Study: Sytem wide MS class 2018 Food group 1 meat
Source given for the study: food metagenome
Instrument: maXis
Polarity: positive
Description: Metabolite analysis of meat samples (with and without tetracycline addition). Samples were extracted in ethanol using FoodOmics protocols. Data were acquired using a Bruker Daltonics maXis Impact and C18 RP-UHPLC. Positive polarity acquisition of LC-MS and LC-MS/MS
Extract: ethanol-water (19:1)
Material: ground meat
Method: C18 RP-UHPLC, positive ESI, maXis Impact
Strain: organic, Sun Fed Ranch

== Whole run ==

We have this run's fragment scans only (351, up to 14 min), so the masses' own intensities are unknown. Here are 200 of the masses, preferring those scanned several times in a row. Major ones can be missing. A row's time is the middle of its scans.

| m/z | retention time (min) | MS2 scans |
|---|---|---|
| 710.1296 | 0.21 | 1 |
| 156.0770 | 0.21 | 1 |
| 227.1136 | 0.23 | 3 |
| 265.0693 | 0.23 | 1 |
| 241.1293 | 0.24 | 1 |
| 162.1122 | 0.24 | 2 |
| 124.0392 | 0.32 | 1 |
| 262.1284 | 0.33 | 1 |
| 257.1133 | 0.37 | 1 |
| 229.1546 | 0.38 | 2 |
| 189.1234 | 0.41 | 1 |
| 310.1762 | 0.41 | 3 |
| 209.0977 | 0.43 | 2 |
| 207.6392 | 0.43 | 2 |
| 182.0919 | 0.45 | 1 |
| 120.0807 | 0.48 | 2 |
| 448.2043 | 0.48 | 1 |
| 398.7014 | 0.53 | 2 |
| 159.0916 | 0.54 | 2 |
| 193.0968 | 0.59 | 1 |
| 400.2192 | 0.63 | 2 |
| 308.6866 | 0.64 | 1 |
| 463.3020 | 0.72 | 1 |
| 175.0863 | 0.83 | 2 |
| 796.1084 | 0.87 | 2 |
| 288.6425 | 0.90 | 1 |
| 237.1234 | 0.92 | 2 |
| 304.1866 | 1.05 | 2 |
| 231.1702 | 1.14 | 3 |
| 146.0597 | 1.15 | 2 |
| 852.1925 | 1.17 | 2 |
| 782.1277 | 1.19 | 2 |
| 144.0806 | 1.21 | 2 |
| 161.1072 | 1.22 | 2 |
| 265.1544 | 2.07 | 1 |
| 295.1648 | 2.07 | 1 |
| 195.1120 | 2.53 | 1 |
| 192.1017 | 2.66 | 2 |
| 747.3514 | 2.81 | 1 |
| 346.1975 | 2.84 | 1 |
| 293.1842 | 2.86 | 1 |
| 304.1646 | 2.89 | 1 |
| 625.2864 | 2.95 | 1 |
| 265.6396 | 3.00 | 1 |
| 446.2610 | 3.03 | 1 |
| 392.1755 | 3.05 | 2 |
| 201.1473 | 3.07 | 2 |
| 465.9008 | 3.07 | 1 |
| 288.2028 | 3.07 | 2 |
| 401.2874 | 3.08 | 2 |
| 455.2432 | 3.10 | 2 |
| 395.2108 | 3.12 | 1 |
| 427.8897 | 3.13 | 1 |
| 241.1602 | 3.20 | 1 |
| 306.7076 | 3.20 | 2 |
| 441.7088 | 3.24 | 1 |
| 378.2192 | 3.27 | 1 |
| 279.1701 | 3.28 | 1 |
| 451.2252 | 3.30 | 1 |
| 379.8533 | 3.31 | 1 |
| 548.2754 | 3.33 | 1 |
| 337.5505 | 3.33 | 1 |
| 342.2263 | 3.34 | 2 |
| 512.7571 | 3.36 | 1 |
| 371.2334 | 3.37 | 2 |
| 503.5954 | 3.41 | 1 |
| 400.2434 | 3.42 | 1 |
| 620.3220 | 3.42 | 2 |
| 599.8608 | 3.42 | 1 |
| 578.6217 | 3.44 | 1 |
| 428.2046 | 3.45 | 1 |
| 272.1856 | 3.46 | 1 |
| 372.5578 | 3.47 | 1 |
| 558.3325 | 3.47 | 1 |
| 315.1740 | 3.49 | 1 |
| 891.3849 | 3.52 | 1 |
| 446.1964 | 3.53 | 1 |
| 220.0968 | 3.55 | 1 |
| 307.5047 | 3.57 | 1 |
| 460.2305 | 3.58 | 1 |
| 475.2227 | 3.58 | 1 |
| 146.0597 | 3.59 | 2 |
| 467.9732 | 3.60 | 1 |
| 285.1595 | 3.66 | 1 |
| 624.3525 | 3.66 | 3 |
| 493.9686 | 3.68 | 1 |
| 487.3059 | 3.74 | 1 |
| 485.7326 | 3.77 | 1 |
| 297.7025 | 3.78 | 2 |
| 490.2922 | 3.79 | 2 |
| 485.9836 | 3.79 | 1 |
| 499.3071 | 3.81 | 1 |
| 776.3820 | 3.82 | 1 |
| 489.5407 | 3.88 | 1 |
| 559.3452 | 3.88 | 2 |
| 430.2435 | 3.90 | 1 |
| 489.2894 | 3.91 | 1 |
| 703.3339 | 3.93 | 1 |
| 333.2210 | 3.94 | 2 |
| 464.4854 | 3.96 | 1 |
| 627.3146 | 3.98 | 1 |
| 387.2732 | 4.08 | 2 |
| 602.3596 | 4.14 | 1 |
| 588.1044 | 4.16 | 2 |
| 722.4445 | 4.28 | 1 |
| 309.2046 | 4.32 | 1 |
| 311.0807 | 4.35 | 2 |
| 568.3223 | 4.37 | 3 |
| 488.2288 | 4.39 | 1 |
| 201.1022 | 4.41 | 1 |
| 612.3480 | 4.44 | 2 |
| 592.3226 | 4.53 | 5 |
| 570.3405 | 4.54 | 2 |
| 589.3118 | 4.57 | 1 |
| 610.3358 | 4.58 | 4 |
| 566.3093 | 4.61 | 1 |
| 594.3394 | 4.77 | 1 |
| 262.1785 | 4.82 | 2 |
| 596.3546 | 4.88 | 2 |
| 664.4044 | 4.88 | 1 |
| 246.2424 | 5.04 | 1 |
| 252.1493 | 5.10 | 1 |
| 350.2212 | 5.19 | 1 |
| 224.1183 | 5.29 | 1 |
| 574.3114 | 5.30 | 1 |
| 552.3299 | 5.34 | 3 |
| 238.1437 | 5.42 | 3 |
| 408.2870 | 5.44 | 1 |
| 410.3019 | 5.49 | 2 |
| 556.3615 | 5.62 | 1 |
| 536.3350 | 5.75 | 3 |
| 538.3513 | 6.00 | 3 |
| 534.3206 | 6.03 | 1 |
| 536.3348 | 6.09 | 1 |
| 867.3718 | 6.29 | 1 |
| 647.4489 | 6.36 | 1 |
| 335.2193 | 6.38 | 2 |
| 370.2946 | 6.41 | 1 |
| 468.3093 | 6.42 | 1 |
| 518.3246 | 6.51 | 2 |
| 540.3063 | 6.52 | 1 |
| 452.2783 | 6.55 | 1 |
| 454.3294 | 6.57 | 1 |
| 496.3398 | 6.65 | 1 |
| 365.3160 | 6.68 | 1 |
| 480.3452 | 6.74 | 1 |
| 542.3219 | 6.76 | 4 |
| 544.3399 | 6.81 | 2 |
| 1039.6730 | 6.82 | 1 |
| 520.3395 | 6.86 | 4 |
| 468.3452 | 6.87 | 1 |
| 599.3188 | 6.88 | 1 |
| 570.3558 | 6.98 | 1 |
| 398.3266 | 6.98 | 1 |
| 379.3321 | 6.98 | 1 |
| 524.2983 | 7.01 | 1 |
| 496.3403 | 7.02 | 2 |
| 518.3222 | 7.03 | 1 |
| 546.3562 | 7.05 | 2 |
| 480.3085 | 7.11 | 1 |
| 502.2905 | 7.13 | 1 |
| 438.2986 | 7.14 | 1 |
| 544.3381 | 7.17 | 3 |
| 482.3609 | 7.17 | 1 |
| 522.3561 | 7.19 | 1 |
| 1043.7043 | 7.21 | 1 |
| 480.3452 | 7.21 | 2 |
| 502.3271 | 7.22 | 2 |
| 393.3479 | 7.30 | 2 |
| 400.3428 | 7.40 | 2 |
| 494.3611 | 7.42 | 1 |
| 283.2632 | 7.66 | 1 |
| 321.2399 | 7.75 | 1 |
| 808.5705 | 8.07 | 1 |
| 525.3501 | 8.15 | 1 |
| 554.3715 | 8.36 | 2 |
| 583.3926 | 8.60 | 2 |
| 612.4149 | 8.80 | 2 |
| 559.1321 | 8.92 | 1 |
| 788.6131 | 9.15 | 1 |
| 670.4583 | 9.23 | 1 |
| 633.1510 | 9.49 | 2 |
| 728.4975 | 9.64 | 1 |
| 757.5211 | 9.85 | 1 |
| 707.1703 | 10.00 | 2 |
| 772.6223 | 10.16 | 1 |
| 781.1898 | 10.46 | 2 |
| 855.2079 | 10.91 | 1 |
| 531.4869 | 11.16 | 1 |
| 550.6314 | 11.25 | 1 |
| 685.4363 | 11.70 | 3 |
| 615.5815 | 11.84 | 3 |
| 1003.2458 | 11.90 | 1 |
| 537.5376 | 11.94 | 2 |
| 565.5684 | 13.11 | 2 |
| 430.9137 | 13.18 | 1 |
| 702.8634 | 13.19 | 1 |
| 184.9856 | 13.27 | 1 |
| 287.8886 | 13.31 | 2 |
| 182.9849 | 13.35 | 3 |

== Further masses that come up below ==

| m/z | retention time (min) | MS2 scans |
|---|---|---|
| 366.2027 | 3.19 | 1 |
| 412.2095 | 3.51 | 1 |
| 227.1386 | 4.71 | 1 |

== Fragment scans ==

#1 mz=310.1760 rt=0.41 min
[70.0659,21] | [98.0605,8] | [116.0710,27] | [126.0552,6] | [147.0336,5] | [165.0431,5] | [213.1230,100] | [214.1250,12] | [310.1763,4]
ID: [M+H]+ of C15H23N3O4; probably Pro-Pro-Pro, O=C(O)C1CCCN1C(=O)C1CCCN1C(=O)C1CCCN1 or a near isomer. Estimated probability 0.76. Likely class: Polypeptides.
Peak assignments: m/z 310.1763 C15H24N3O4+ precursor; m/z 213.1230 C10H17N2O3+ loss of C5H7NO; m/z 126.0552 C6H8NO2+; m/z 116.0710 C5H10NO2+; m/z 98.0605 C5H8NO+; m/z 70.0659 C4H8N+

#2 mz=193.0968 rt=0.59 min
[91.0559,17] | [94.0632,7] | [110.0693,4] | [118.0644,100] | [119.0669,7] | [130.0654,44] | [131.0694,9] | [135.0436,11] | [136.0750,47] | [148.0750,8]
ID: Likely N-(2-acetylphenyl)-2-aminoacetamide, CC(=O)c1ccccc1NC(=O)CN (C10H12N2O2, [M+H]+). Estimated probability 0.76.
Possible structures for C10H12N2O2 [M+H]+ (probability): 0.76 N-(2-acetylphenyl)-2-aminoacetamide, CC(=O)c1ccccc1NC(=O)CN; 0.24 something else
Peak assignments: m/z 148.0750 C9H10NO+ loss of CH3NO; m/z 136.0750 C8H10NO+ (piece *Nc1ccccc1C(C)=O); m/z 135.0436 C8H7O2+ loss of C2H6N2; m/z 130.0654 C9H8N+ loss of CH5NO2; m/z 118.0644 C8H8N+ loss of C2H5NO2

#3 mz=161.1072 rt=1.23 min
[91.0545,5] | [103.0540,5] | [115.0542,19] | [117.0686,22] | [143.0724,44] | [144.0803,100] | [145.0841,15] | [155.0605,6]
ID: Likely Tryptamine, NCCc1c[nH]c2ccccc12 (C10H12N2, [M+H]+). Estimated probability 0.83. Likely class: Indoles and derivatives.
Possible structures for C10H12N2 [M+H]+ (probability): 0.83 Tryptamine, NCCc1c[nH]c2ccccc12; 0.17 something else
Peak assignments: m/z 144.0803 C10H10N+ loss of NH3; m/z 143.0724 C10H9N+•; m/z 115.0542 C9H7+ loss of CH6N2; m/z 103.0540 C8H7+ loss of C2H6N2; m/z 91.0545 C7H7+ loss of C3H6N2

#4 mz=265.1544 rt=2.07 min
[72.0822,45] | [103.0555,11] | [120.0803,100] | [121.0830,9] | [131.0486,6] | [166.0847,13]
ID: [M+H]+ of Valylphenylalanine (C14H20N2O3); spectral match. C(C)(C)C(N)C(=O)NC(Cc1ccccc1)C(=O)O. Belongs to Organic acids and derivatives > Carboxylic acids and derivatives.
Peak assignments: m/z 131.0486 C9H7O+; m/z 120.0803 C8H10N+ phenylalanine immonium

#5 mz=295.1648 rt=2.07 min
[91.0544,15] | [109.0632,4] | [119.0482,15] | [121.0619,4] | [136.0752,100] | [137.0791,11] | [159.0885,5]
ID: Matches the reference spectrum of H-Tyr-Leu-OH. Formula C15H22N2O4, ion [M+H]+, structure CC(C)CC(NC(=O)C(N)Cc1ccc(O)cc1)C(=O)O. Ambiguous: H-Tyr-Ile-OH (CCC(C)C(NC(=O)C(N)Cc1ccc(O)cc1)C(=O)O) fits too. Belongs to Organic acids and derivatives / Carboxylic acids and derivatives.
Peak assignments: m/z 136.0752 C8H10NO+; m/z 91.0544 C7H7+

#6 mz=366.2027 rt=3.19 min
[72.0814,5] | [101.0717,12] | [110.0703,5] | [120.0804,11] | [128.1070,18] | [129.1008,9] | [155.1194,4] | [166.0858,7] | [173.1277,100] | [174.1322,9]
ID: [M+H]+ of C18H27N3O5; a weak lead is Thr-Val-Phe, CC(C)C(NC(=O)C(N)C(C)O)C(=O)NC(Cc1ccccc1)C(=O)O or something close to it. Estimated probability 0.52. Likely class: Polypeptides.
Peak assignments: m/z 173.1277 C8H17N2O2+; m/z 166.0858 C9H12NO2+; m/z 128.1070 C7H14NO+; m/z 120.0804 C8H10N+; m/z 101.0717 C4H9N2O+; m/z 72.0814 C4H10N+

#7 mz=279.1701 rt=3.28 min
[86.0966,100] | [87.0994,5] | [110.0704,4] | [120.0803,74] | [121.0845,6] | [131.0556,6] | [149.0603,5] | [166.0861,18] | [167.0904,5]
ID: Level 3: C15H22N2O3 | [M+H]+ | H-Leu-Phe-OH or isomer | CC(C)CC(N)C(=O)NC(Cc1ccccc1)C(=O)O. Class: Organic acids and derivatives > Carboxylic acids and derivatives.
Peak assignments: m/z 166.0861 C9H12NO2+; m/z 120.0803 C8H10N+; m/z 86.0966 C5H12N+

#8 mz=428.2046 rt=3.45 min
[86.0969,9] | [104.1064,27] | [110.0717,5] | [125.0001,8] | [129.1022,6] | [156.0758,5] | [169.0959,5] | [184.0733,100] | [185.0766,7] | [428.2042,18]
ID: Likely the lipid LPC 9:1;O2 (C17H34NO9P, [M+H]+). Estimated probability 0.75.
Peak assignments: m/z 428.2042 C17H35NO9P+ precursor; m/z 184.0733 C5H15NO4P+; m/z 125.0001 C2H6O4P+; m/z 104.1064 C5H14NO+; m/z 86.0969 C5H12N+

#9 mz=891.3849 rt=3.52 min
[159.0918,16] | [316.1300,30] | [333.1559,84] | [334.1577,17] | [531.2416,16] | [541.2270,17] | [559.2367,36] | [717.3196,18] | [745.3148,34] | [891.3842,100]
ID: [M+H]+ of C38H54N10O15; a weak lead is CC(C)CC(NC(=O)CN)C(=O)NC(CO)C(=O)NC(CC(=O)O)C(=O)NCC(=O)NC(CCC(=O)O)C(=O)NC(Cc1c[nH]c2ccccc12)C(=O)NC(CCC(N)=O)C(=O)O or something close to it. Estimated probability 0.52. Likely class: Polypeptides.
Peak assignments: m/z 891.3842 C38H55N10O15+ precursor; m/z 159.0918 C10H11N2+

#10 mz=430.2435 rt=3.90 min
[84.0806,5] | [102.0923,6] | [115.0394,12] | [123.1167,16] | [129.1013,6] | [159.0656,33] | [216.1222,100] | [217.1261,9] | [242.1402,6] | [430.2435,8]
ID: Likely COC(=O)CCC(=O)OCCN1C(C)(C)CC(OC(=O)CCC(=O)OC)CC1(C)C (C21H35NO8, [M+H]+). Estimated probability 0.78. Likely class: Carboxylic acids and derivatives.
Possible structures for C21H35NO8 [M+H]+ (probability): 0.78 COC(=O)CCC(=O)OCCN1C(C)(C)CC(OC(=O)CCC(=O)OC)CC1(C)C; 0.22 something else
Peak assignments: m/z 430.2435 C21H36NO8+ precursor; m/z 242.1402 C12H20NO4+; m/z 216.1222 C10H18NO4+; m/z 159.0656 C7H11O4+ (piece *CCOC(=O)CCC(=O)OC); m/z 123.1167 C9H15+; m/z 115.0394 C5H7O3+ (piece *C(=O)CCC(=O)OC); m/z 102.0923 C5H12NO+; m/z 84.0806 C5H10N+ tetrahydropyridinium (piperidine type)

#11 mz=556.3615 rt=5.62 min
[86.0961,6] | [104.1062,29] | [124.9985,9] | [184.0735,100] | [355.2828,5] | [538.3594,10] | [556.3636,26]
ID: Tentatively the lipid LPC 18:0;O2 (C26H54NO9P, [M+H]+). Estimated probability 0.79.
Peak assignments: m/z 556.3636 C26H55NO9P+ precursor; m/z 355.2828 C21H39O4+; m/z 184.0735 C5H15NO4P+; m/z 104.1062 C5H14NO+; m/z 86.0961 C5H12N+

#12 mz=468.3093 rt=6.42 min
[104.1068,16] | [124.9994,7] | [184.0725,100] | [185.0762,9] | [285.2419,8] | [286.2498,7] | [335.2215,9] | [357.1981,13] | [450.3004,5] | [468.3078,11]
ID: [M+H]+ of LPC 14:0, C22H46NO7P (rule-based lipid annotation).
Peak assignments: m/z 468.3078 C22H47NO7P+ precursor; m/z 450.3004 C22H45NO6P+ loss of H2O; m/z 335.2215 C20H31O4+; m/z 285.2419 C17H33O3+; m/z 184.0725 C5H15NO4P+; m/z 124.9994 C2H6O4P+; m/z 104.1068 C5H14NO+

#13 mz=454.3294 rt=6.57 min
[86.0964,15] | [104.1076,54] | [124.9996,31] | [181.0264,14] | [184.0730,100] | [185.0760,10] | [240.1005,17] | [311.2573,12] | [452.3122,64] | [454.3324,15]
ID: Likely the lipid LPC O-14:0 (C22H48NO6P, [M+H]+). Estimated probability 0.79.
Peak assignments: m/z 454.3324 C22H49NO6P+ precursor; m/z 311.2573 C19H35O3+; m/z 240.1005 C8H19NO5P+; m/z 184.0730 C5H15NO4P+; m/z 181.0264 C5H10O5P+; m/z 124.9996 C2H6O4P+; m/z 104.1076 C5H14NO+; m/z 86.0964 C5H12N+

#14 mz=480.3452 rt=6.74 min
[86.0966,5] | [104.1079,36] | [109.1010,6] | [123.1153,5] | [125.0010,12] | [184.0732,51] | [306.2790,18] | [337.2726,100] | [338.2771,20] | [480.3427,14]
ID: Tentatively the lipid LPE O-19:1 (C24H50NO6P, [M+H]+). Estimated probability 0.67.
Peak assignments: m/z 480.3427 C24H51NO6P+ precursor; m/z 337.2726 C21H37O3+; m/z 184.0732 C5H15NO4P+; m/z 109.1010 C8H13+; m/z 104.1079 C5H14NO+; m/z 86.0966 C5H12N+

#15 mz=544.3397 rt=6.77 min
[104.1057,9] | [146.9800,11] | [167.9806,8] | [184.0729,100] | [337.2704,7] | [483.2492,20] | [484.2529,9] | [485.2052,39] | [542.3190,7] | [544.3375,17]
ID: Likely the lipid LPC 20:4 (C28H50NO7P, [M+H]+). A better scan would help confirm this. Estimated probability 0.81.
Peak assignments: m/z 544.3375 C28H51NO7P+ precursor; m/z 184.0729 C5H15NO4P+

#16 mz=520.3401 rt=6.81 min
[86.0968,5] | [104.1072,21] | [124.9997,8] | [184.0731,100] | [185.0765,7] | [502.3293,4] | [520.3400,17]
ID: Fragments are those of a lysophosphatidylcholine. Mass fits LPC 18:2, C26H50NO7P, as [M+H]+. The chain is known only by its carbons and double bonds.
Peak assignments: m/z 520.3400 C26H51NO7P+ precursor; m/z 502.3293 C26H49NO6P+ loss of H2O; m/z 184.0731 C5H15NO4P+; m/z 124.9997 C2H6O4P+; m/z 104.1072 C5H14NO+; m/z 86.0968 C5H12N+

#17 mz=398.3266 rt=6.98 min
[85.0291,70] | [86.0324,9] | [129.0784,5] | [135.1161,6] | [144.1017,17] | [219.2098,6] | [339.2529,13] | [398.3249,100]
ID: Lipid: CAR 16:1 (C23H43NO4, [M+H]+). The chain is known only by its carbons and double bonds.
Peak assignments: m/z 398.3249 C23H44NO4+ precursor; m/z 339.2529 C20H35O4+ loss of C3H9N; m/z 219.2098 C16H27+; m/z 144.1017 C7H14NO2+; m/z 135.1161 C10H15+; m/z 85.0291 C4H5O2+

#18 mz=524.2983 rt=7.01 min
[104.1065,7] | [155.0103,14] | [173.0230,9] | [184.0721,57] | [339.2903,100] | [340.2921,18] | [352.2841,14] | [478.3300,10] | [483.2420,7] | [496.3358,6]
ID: Tentatively the lipid LPS 18:1 (C24H46NO9P, [M+H]+). Estimated probability 0.63.
Peak assignments: m/z 352.2841 C21H38NO3+; m/z 339.2903 C21H39O3+; m/z 155.0103 C3H8O5P+; m/z 104.1065 C5H14NO+

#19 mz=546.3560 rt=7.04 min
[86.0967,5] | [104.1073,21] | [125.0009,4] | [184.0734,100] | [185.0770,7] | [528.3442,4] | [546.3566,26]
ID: Lipid: LPC 20:3 (C28H52NO7P, [M+H]+). The chain is known only by its carbons and double bonds.
Peak assignments: m/z 546.3566 C28H53NO7P+ precursor; m/z 528.3442 C28H51NO6P+ loss of H2O; m/z 184.0734 C5H15NO4P+; m/z 125.0009 C2H6O4P+; m/z 104.1073 C5H14NO+; m/z 86.0967 C5H12N+

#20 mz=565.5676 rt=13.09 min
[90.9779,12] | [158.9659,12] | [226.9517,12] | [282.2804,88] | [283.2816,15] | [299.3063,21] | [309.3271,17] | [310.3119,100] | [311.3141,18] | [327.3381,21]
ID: [M+H]+ of C36H72N2O2; probably N-[2-(hexadecanoylamino)ethyl]octadecanamide, CCCCCCCCCCCCCCCCCC(=O)NCCNC(=O)CCCCCCCCCCCCCCC or a near isomer. Estimated probability 0.73. Likely class: Fatty Acyls.
Peak assignments: m/z 327.3381 C20H43N2O+; m/z 310.3119 C20H40NO+; m/z 309.3271 C20H41N2+; m/z 299.3063 C18H39N2O+; m/z 282.2804 C18H36NO+

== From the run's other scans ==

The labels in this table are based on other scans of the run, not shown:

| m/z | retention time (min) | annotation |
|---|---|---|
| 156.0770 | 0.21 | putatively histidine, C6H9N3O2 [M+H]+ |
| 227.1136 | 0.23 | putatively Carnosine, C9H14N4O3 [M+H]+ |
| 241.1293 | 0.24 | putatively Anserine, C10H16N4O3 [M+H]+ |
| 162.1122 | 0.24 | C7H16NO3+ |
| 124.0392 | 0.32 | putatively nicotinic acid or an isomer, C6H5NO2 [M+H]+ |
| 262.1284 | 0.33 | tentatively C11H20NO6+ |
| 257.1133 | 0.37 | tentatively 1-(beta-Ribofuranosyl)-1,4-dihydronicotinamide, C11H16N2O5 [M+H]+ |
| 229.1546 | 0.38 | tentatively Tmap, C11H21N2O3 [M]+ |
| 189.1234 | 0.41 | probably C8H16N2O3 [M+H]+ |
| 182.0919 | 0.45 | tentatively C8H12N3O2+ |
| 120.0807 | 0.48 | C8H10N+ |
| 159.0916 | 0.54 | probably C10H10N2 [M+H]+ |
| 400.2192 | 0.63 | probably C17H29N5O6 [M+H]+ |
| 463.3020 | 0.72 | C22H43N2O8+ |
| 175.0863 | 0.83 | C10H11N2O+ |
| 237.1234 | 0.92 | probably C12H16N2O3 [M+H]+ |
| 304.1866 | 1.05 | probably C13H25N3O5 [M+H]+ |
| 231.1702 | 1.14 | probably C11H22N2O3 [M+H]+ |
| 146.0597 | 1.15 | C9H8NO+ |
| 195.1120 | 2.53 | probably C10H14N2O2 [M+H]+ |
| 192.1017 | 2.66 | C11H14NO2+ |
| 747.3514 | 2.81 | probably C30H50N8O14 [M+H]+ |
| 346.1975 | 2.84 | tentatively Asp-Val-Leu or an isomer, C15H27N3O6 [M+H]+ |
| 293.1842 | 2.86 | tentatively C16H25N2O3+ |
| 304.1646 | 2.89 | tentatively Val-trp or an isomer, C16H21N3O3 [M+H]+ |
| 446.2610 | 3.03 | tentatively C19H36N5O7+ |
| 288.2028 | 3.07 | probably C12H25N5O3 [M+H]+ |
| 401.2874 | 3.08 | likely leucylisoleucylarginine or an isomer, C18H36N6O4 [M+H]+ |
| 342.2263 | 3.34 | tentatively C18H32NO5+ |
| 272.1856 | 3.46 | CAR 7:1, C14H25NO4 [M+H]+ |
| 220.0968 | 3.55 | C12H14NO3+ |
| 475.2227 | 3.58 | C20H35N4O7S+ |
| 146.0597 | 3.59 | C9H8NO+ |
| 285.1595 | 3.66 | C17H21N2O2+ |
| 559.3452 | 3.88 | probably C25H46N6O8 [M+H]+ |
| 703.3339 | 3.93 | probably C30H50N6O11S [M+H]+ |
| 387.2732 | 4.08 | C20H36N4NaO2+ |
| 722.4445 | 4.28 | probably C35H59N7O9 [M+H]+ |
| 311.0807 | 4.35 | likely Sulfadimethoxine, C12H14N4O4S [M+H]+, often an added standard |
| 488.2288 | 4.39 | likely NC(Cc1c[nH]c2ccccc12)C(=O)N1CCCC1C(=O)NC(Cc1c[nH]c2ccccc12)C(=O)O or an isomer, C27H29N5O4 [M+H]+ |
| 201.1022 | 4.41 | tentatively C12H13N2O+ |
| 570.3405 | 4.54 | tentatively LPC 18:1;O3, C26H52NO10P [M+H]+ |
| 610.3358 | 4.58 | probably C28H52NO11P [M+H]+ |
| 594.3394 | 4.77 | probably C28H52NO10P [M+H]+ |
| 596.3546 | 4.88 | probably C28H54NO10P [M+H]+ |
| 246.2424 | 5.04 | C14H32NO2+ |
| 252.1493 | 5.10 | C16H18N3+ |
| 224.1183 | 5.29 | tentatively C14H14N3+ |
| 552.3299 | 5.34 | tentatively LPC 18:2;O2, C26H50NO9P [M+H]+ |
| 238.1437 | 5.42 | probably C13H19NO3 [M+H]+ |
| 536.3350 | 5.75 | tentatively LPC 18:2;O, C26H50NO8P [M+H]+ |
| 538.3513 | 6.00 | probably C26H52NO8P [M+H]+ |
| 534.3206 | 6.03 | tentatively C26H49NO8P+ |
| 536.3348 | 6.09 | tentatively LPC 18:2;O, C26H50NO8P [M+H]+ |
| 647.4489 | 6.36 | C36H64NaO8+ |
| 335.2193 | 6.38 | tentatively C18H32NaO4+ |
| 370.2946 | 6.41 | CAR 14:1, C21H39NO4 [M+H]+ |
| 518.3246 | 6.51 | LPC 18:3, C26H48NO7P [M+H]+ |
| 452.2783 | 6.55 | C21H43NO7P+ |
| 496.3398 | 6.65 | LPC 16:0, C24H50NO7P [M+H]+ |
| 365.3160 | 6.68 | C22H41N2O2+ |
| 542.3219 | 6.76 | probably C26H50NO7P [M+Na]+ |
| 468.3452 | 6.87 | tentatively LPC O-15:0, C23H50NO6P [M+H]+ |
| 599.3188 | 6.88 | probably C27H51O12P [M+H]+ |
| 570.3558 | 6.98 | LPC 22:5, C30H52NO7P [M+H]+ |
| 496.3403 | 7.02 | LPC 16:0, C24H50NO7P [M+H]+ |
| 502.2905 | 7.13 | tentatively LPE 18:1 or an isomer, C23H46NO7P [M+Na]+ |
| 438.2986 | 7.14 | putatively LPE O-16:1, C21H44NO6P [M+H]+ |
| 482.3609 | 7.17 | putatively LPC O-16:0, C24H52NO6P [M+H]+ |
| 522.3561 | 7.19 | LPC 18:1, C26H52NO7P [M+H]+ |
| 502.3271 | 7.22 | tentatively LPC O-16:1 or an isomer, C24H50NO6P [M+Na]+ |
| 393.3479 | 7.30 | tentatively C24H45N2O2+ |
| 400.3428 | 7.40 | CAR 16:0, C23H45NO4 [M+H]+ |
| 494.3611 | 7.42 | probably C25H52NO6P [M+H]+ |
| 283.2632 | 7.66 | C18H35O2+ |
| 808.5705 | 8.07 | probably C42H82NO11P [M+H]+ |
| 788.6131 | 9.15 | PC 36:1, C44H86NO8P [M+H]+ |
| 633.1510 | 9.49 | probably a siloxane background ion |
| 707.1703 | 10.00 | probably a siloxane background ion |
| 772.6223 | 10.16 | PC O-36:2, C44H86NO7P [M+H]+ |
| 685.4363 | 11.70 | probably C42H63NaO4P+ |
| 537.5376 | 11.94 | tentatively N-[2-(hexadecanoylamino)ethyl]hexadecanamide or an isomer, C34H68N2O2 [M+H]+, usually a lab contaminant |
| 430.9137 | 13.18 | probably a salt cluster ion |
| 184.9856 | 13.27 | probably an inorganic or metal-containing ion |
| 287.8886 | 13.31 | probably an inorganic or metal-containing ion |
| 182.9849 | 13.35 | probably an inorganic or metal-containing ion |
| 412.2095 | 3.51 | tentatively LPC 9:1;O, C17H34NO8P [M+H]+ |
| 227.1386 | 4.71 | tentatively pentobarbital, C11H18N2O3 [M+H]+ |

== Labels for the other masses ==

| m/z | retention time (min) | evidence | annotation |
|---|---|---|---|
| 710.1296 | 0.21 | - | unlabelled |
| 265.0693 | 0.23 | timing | probably [M+K]+ of the molecule that gives 227.1136 (putatively Carnosine) |
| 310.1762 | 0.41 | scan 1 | likely Pro-Pro-Pro or an isomer, C15H23N3O4 [M+H]+ |
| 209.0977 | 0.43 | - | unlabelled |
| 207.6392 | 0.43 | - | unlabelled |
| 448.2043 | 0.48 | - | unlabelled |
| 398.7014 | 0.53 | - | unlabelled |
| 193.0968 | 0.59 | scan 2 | likely N-(2-acetylphenyl)-2-aminoacetamide, C10H12N2O2 [M+H]+ |
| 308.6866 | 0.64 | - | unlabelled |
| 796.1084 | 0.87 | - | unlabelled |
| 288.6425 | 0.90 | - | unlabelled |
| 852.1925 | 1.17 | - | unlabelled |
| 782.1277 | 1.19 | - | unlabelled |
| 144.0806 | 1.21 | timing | probably [M+H-NH3]+ of the molecule that gives 161.1072 (likely Tryptamine) |
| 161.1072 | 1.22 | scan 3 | likely Tryptamine, C10H12N2 [M+H]+ |
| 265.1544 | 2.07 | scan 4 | putatively Valylphenylalanine, C14H20N2O3 [M+H]+ |
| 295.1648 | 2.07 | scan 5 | putatively H-Tyr-Leu-OH or an isomer, C15H22N2O4 [M+H]+ |
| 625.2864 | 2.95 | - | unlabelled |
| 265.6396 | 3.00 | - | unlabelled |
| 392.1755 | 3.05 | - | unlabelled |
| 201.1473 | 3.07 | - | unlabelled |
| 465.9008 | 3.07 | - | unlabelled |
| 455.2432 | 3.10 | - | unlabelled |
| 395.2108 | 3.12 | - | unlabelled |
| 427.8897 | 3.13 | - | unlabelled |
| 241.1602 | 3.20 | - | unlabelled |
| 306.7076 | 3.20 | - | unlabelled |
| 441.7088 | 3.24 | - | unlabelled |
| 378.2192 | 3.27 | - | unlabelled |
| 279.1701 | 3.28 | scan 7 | tentatively H-Leu-Phe-OH or an isomer, C15H22N2O3 [M+H]+ |
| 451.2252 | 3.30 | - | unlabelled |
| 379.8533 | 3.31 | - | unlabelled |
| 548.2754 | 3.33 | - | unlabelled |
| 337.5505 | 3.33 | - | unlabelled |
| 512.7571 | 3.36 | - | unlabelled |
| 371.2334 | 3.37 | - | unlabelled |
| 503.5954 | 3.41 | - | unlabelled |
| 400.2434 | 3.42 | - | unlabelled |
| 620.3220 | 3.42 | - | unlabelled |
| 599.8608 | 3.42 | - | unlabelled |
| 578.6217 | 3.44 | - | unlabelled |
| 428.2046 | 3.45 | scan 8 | likely LPC 9:1;O2, C17H34NO9P [M+H]+ |
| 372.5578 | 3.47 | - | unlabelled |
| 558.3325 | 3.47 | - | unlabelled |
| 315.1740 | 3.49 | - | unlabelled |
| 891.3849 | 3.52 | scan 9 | tentatively CC(C)CC(NC(=O)CN)C(=O)NC(CO)C(=O)NC(CC(=O)O)C(=O)NCC(=O)NC(CCC(=O)O)C(=O)NC(Cc1c[nH]c2ccccc12)C(=O)NC(CCC(N)=O)C(=O)O or an isomer, C38H54N10O15 [M+H]+ |
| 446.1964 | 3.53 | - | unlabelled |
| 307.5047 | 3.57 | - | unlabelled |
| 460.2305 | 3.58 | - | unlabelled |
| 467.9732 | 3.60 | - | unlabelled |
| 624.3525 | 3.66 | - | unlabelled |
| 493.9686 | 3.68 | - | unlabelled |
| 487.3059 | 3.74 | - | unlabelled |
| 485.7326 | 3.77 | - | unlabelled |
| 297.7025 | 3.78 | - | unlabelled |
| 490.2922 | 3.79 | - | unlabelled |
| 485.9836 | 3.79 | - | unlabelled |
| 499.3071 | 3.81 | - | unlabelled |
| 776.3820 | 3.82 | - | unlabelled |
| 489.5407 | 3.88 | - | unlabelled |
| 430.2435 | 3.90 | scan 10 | likely COC(=O)CCC(=O)OCCN1C(C)(C)CC(OC(=O)CCC(=O)OC)CC1(C)C, C21H35NO8 [M+H]+, usually a lab contaminant |
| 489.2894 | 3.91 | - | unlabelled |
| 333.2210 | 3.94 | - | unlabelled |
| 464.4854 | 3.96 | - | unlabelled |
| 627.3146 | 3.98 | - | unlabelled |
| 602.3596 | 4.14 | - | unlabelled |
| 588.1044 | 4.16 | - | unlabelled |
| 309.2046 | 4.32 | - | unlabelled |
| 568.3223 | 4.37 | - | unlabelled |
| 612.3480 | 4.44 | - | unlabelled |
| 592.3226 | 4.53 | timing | probably [M+Na]+ of the molecule that gives 570.3405 (tentatively LPC 18:1;O3) |
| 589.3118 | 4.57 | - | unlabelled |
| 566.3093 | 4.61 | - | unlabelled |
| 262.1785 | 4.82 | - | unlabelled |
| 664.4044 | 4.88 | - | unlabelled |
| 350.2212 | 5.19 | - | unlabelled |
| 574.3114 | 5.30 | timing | probably [M+Na]+ of the molecule that gives 552.3299 (tentatively LPC 18:2;O2) |
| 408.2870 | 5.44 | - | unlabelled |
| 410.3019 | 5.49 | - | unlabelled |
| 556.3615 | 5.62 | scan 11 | tentatively LPC 18:0;O2, C26H54NO9P [M+H]+ |
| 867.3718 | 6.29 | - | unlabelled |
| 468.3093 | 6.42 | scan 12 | LPC 14:0, C22H46NO7P [M+H]+ |
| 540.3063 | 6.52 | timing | probably [M+Na]+ of the molecule that gives 518.3246 (LPC 18:3) |
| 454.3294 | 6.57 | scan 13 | likely LPC O-14:0, C22H48NO6P [M+H]+ |
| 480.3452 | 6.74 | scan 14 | tentatively LPE O-19:1, C24H50NO6P [M+H]+ |
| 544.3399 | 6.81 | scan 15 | likely LPC 20:4, C28H50NO7P [M+H]+ |
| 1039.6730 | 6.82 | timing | probably [2M+H]+ of the molecule that gives 520.3395 (LPC 18:2) |
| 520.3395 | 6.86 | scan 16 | LPC 18:2, C26H50NO7P [M+H]+ |
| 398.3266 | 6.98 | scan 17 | CAR 16:1, C23H43NO4 [M+H]+ |
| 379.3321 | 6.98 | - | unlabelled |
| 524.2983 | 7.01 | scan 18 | tentatively LPS 18:1, C24H46NO9P [M+H]+ |
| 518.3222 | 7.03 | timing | probably [M+Na]+ of the molecule that gives 496.3403 (LPC 16:0) |
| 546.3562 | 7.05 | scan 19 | LPC 20:3, C28H52NO7P [M+H]+ |
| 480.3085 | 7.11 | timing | probably [M+H]+ of the molecule that gives 502.2905 (tentatively LPE 18:1 or an isomer) |
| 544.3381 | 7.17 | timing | probably [M+Na]+ of the molecule that gives 522.3561 (LPC 18:1) |
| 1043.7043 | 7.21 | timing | probably [2M+H]+ of the molecule that gives 522.3561 (LPC 18:1) |
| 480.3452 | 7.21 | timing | probably [M+H]+ of the molecule that gives 502.3271 (tentatively LPC O-16:1 or an isomer) |
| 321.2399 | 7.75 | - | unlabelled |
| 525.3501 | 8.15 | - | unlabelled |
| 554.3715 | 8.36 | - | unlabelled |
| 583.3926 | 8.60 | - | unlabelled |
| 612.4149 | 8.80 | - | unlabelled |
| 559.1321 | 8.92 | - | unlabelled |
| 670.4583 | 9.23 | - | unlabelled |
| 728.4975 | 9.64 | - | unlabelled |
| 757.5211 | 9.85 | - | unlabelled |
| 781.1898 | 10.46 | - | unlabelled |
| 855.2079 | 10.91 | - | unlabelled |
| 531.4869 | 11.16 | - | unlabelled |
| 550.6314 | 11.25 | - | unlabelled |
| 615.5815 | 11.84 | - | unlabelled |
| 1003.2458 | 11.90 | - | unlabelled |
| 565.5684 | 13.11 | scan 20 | likely N-[2-(hexadecanoylamino)ethyl]octadecanamide or an isomer, C36H72N2O2 [M+H]+, usually a lab contaminant |
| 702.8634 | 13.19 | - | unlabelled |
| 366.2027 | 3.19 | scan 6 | tentatively Thr-Val-Phe or an isomer, C18H27N3O5 [M+H]+ |

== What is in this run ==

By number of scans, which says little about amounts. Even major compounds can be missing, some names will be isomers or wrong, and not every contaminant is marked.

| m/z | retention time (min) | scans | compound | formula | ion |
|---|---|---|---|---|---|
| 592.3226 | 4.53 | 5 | tentatively LPC 18:1;O3 | C26H52NO10P | probably [M+Na]+ |
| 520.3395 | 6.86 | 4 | LPC 18:2 | C26H50NO7P | [M+H]+ |
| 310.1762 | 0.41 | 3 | likely Pro-Pro-Pro or an isomer | C15H23N3O4 | [M+H]+ |
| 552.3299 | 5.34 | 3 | tentatively LPC 18:2;O2 | C26H50NO9P | [M+H]+ |
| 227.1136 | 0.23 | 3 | putatively Carnosine | C9H14N4O3 | [M+H]+ |
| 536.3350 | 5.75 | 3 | tentatively LPC 18:2;O | C26H50NO8P | [M+H]+ |
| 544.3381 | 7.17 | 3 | LPC 18:1 | C26H52NO7P | probably [M+Na]+ |
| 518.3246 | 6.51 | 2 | LPC 18:3 | C26H48NO7P | [M+H]+ |
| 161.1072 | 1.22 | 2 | likely Tryptamine | C10H12N2 | [M+H]+ |
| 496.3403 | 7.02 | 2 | LPC 16:0 | C24H50NO7P | [M+H]+ |
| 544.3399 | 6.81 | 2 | likely LPC 20:4 | C28H50NO7P | [M+H]+ |
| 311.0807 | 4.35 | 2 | likely Sulfadimethoxine, often an added standard | C12H14N4O4S | [M+H]+ |
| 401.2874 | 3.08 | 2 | likely leucylisoleucylarginine or an isomer | C18H36N6O4 | [M+H]+ |
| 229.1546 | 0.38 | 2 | tentatively Tmap | C11H21N2O3 | [M]+ |
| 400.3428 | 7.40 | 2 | CAR 16:0 | C23H45NO4 | [M+H]+ |
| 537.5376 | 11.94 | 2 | tentatively N-[2-(hexadecanoylamino)ethyl]hexadecanamide or an isomer, usually a lab contaminant | C34H68N2O2 | [M+H]+ |
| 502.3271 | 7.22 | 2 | tentatively LPC O-16:1 or an isomer | C24H50NO6P | [M+Na]+ |
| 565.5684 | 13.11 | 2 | likely N-[2-(hexadecanoylamino)ethyl]octadecanamide or an isomer, usually a lab contaminant | C36H72N2O2 | [M+H]+ |
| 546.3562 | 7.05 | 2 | LPC 20:3 | C28H52NO7P | [M+H]+ |
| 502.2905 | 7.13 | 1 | tentatively LPE 18:1 or an isomer | C23H46NO7P | [M+Na]+ |
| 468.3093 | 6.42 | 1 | LPC 14:0 | C22H46NO7P | [M+H]+ |
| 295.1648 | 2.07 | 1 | putatively H-Tyr-Leu-OH or an isomer | C15H22N2O4 | [M+H]+ |
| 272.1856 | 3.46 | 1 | CAR 7:1 | C14H25NO4 | [M+H]+ |
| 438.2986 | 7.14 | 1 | putatively LPE O-16:1 | C21H44NO6P | [M+H]+ |
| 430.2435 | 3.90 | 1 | likely COC(=O)CCC(=O)OCCN1C(C)(C)CC(OC(=O)CCC(=O)OC)CC1(C)C, usually a lab contaminant | C21H35NO8 | [M+H]+ |
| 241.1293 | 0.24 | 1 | putatively Anserine | C10H16N4O3 | [M+H]+ |
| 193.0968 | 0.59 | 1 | likely N-(2-acetylphenyl)-2-aminoacetamide | C10H12N2O2 | [M+H]+ |
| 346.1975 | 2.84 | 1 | tentatively Asp-Val-Leu or an isomer | C15H27N3O6 | [M+H]+ |
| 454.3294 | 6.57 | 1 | likely LPC O-14:0 | C22H48NO6P | [M+H]+ |
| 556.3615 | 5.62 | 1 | tentatively LPC 18:0;O2 | C26H54NO9P | [M+H]+ |
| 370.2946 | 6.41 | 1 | CAR 14:1 | C21H39NO4 | [M+H]+ |
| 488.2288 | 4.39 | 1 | likely NC(Cc1c[nH]c2ccccc12)C(=O)N1CCCC1C(=O)NC(Cc1c[nH]c2ccccc12)C(=O)O or an isomer | C27H29N5O4 | [M+H]+ |
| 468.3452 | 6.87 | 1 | tentatively LPC O-15:0 | C23H50NO6P | [M+H]+ |
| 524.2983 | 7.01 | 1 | tentatively LPS 18:1 | C24H46NO9P | [M+H]+ |
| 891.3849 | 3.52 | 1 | tentatively CC(C)CC(NC(=O)CN)C(=O)NC(CO)C(=O)NC(CC(=O)O)C(=O)NCC(=O)NC(CCC(=O)O)C(=O)NC(Cc1c[nH]c2ccccc12)C(=O)NC(CCC(N)=O)C(=O)O or an isomer | C38H54N10O15 | [M+H]+ |
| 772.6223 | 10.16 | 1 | PC O-36:2 | C44H86NO7P | [M+H]+ |
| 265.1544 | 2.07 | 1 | putatively Valylphenylalanine | C14H20N2O3 | [M+H]+ |
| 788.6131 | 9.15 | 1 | PC 36:1 | C44H86NO8P | [M+H]+ |
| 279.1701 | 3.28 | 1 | tentatively H-Leu-Phe-OH or an isomer | C15H22N2O3 | [M+H]+ |
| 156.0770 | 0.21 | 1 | putatively histidine | C6H9N3O2 | [M+H]+ |
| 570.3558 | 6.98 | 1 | LPC 22:5 | C30H52NO7P | [M+H]+ |
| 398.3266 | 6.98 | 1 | CAR 16:1 | C23H43NO4 | [M+H]+ |
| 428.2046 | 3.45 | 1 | likely LPC 9:1;O2 | C17H34NO9P | [M+H]+ |
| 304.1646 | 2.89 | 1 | tentatively Val-trp or an isomer | C16H21N3O3 | [M+H]+ |
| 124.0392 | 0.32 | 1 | putatively nicotinic acid or an isomer | C6H5NO2 | [M+H]+ |
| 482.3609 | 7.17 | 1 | putatively LPC O-16:0 | C24H52NO6P | [M+H]+ |
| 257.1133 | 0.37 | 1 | tentatively 1-(beta-Ribofuranosyl)-1,4-dihydronicotinamide | C11H16N2O5 | [M+H]+ |
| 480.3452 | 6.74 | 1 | tentatively LPE O-19:1 | C24H50NO6P | [M+H]+ |
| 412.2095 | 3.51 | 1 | tentatively LPC 9:1;O | C17H34NO8P | [M+H]+ |
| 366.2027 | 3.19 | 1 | tentatively Thr-Val-Phe or an isomer | C18H27N3O5 | [M+H]+ |
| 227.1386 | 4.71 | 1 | tentatively pentobarbital | C11H18N2O3 | [M+H]+ |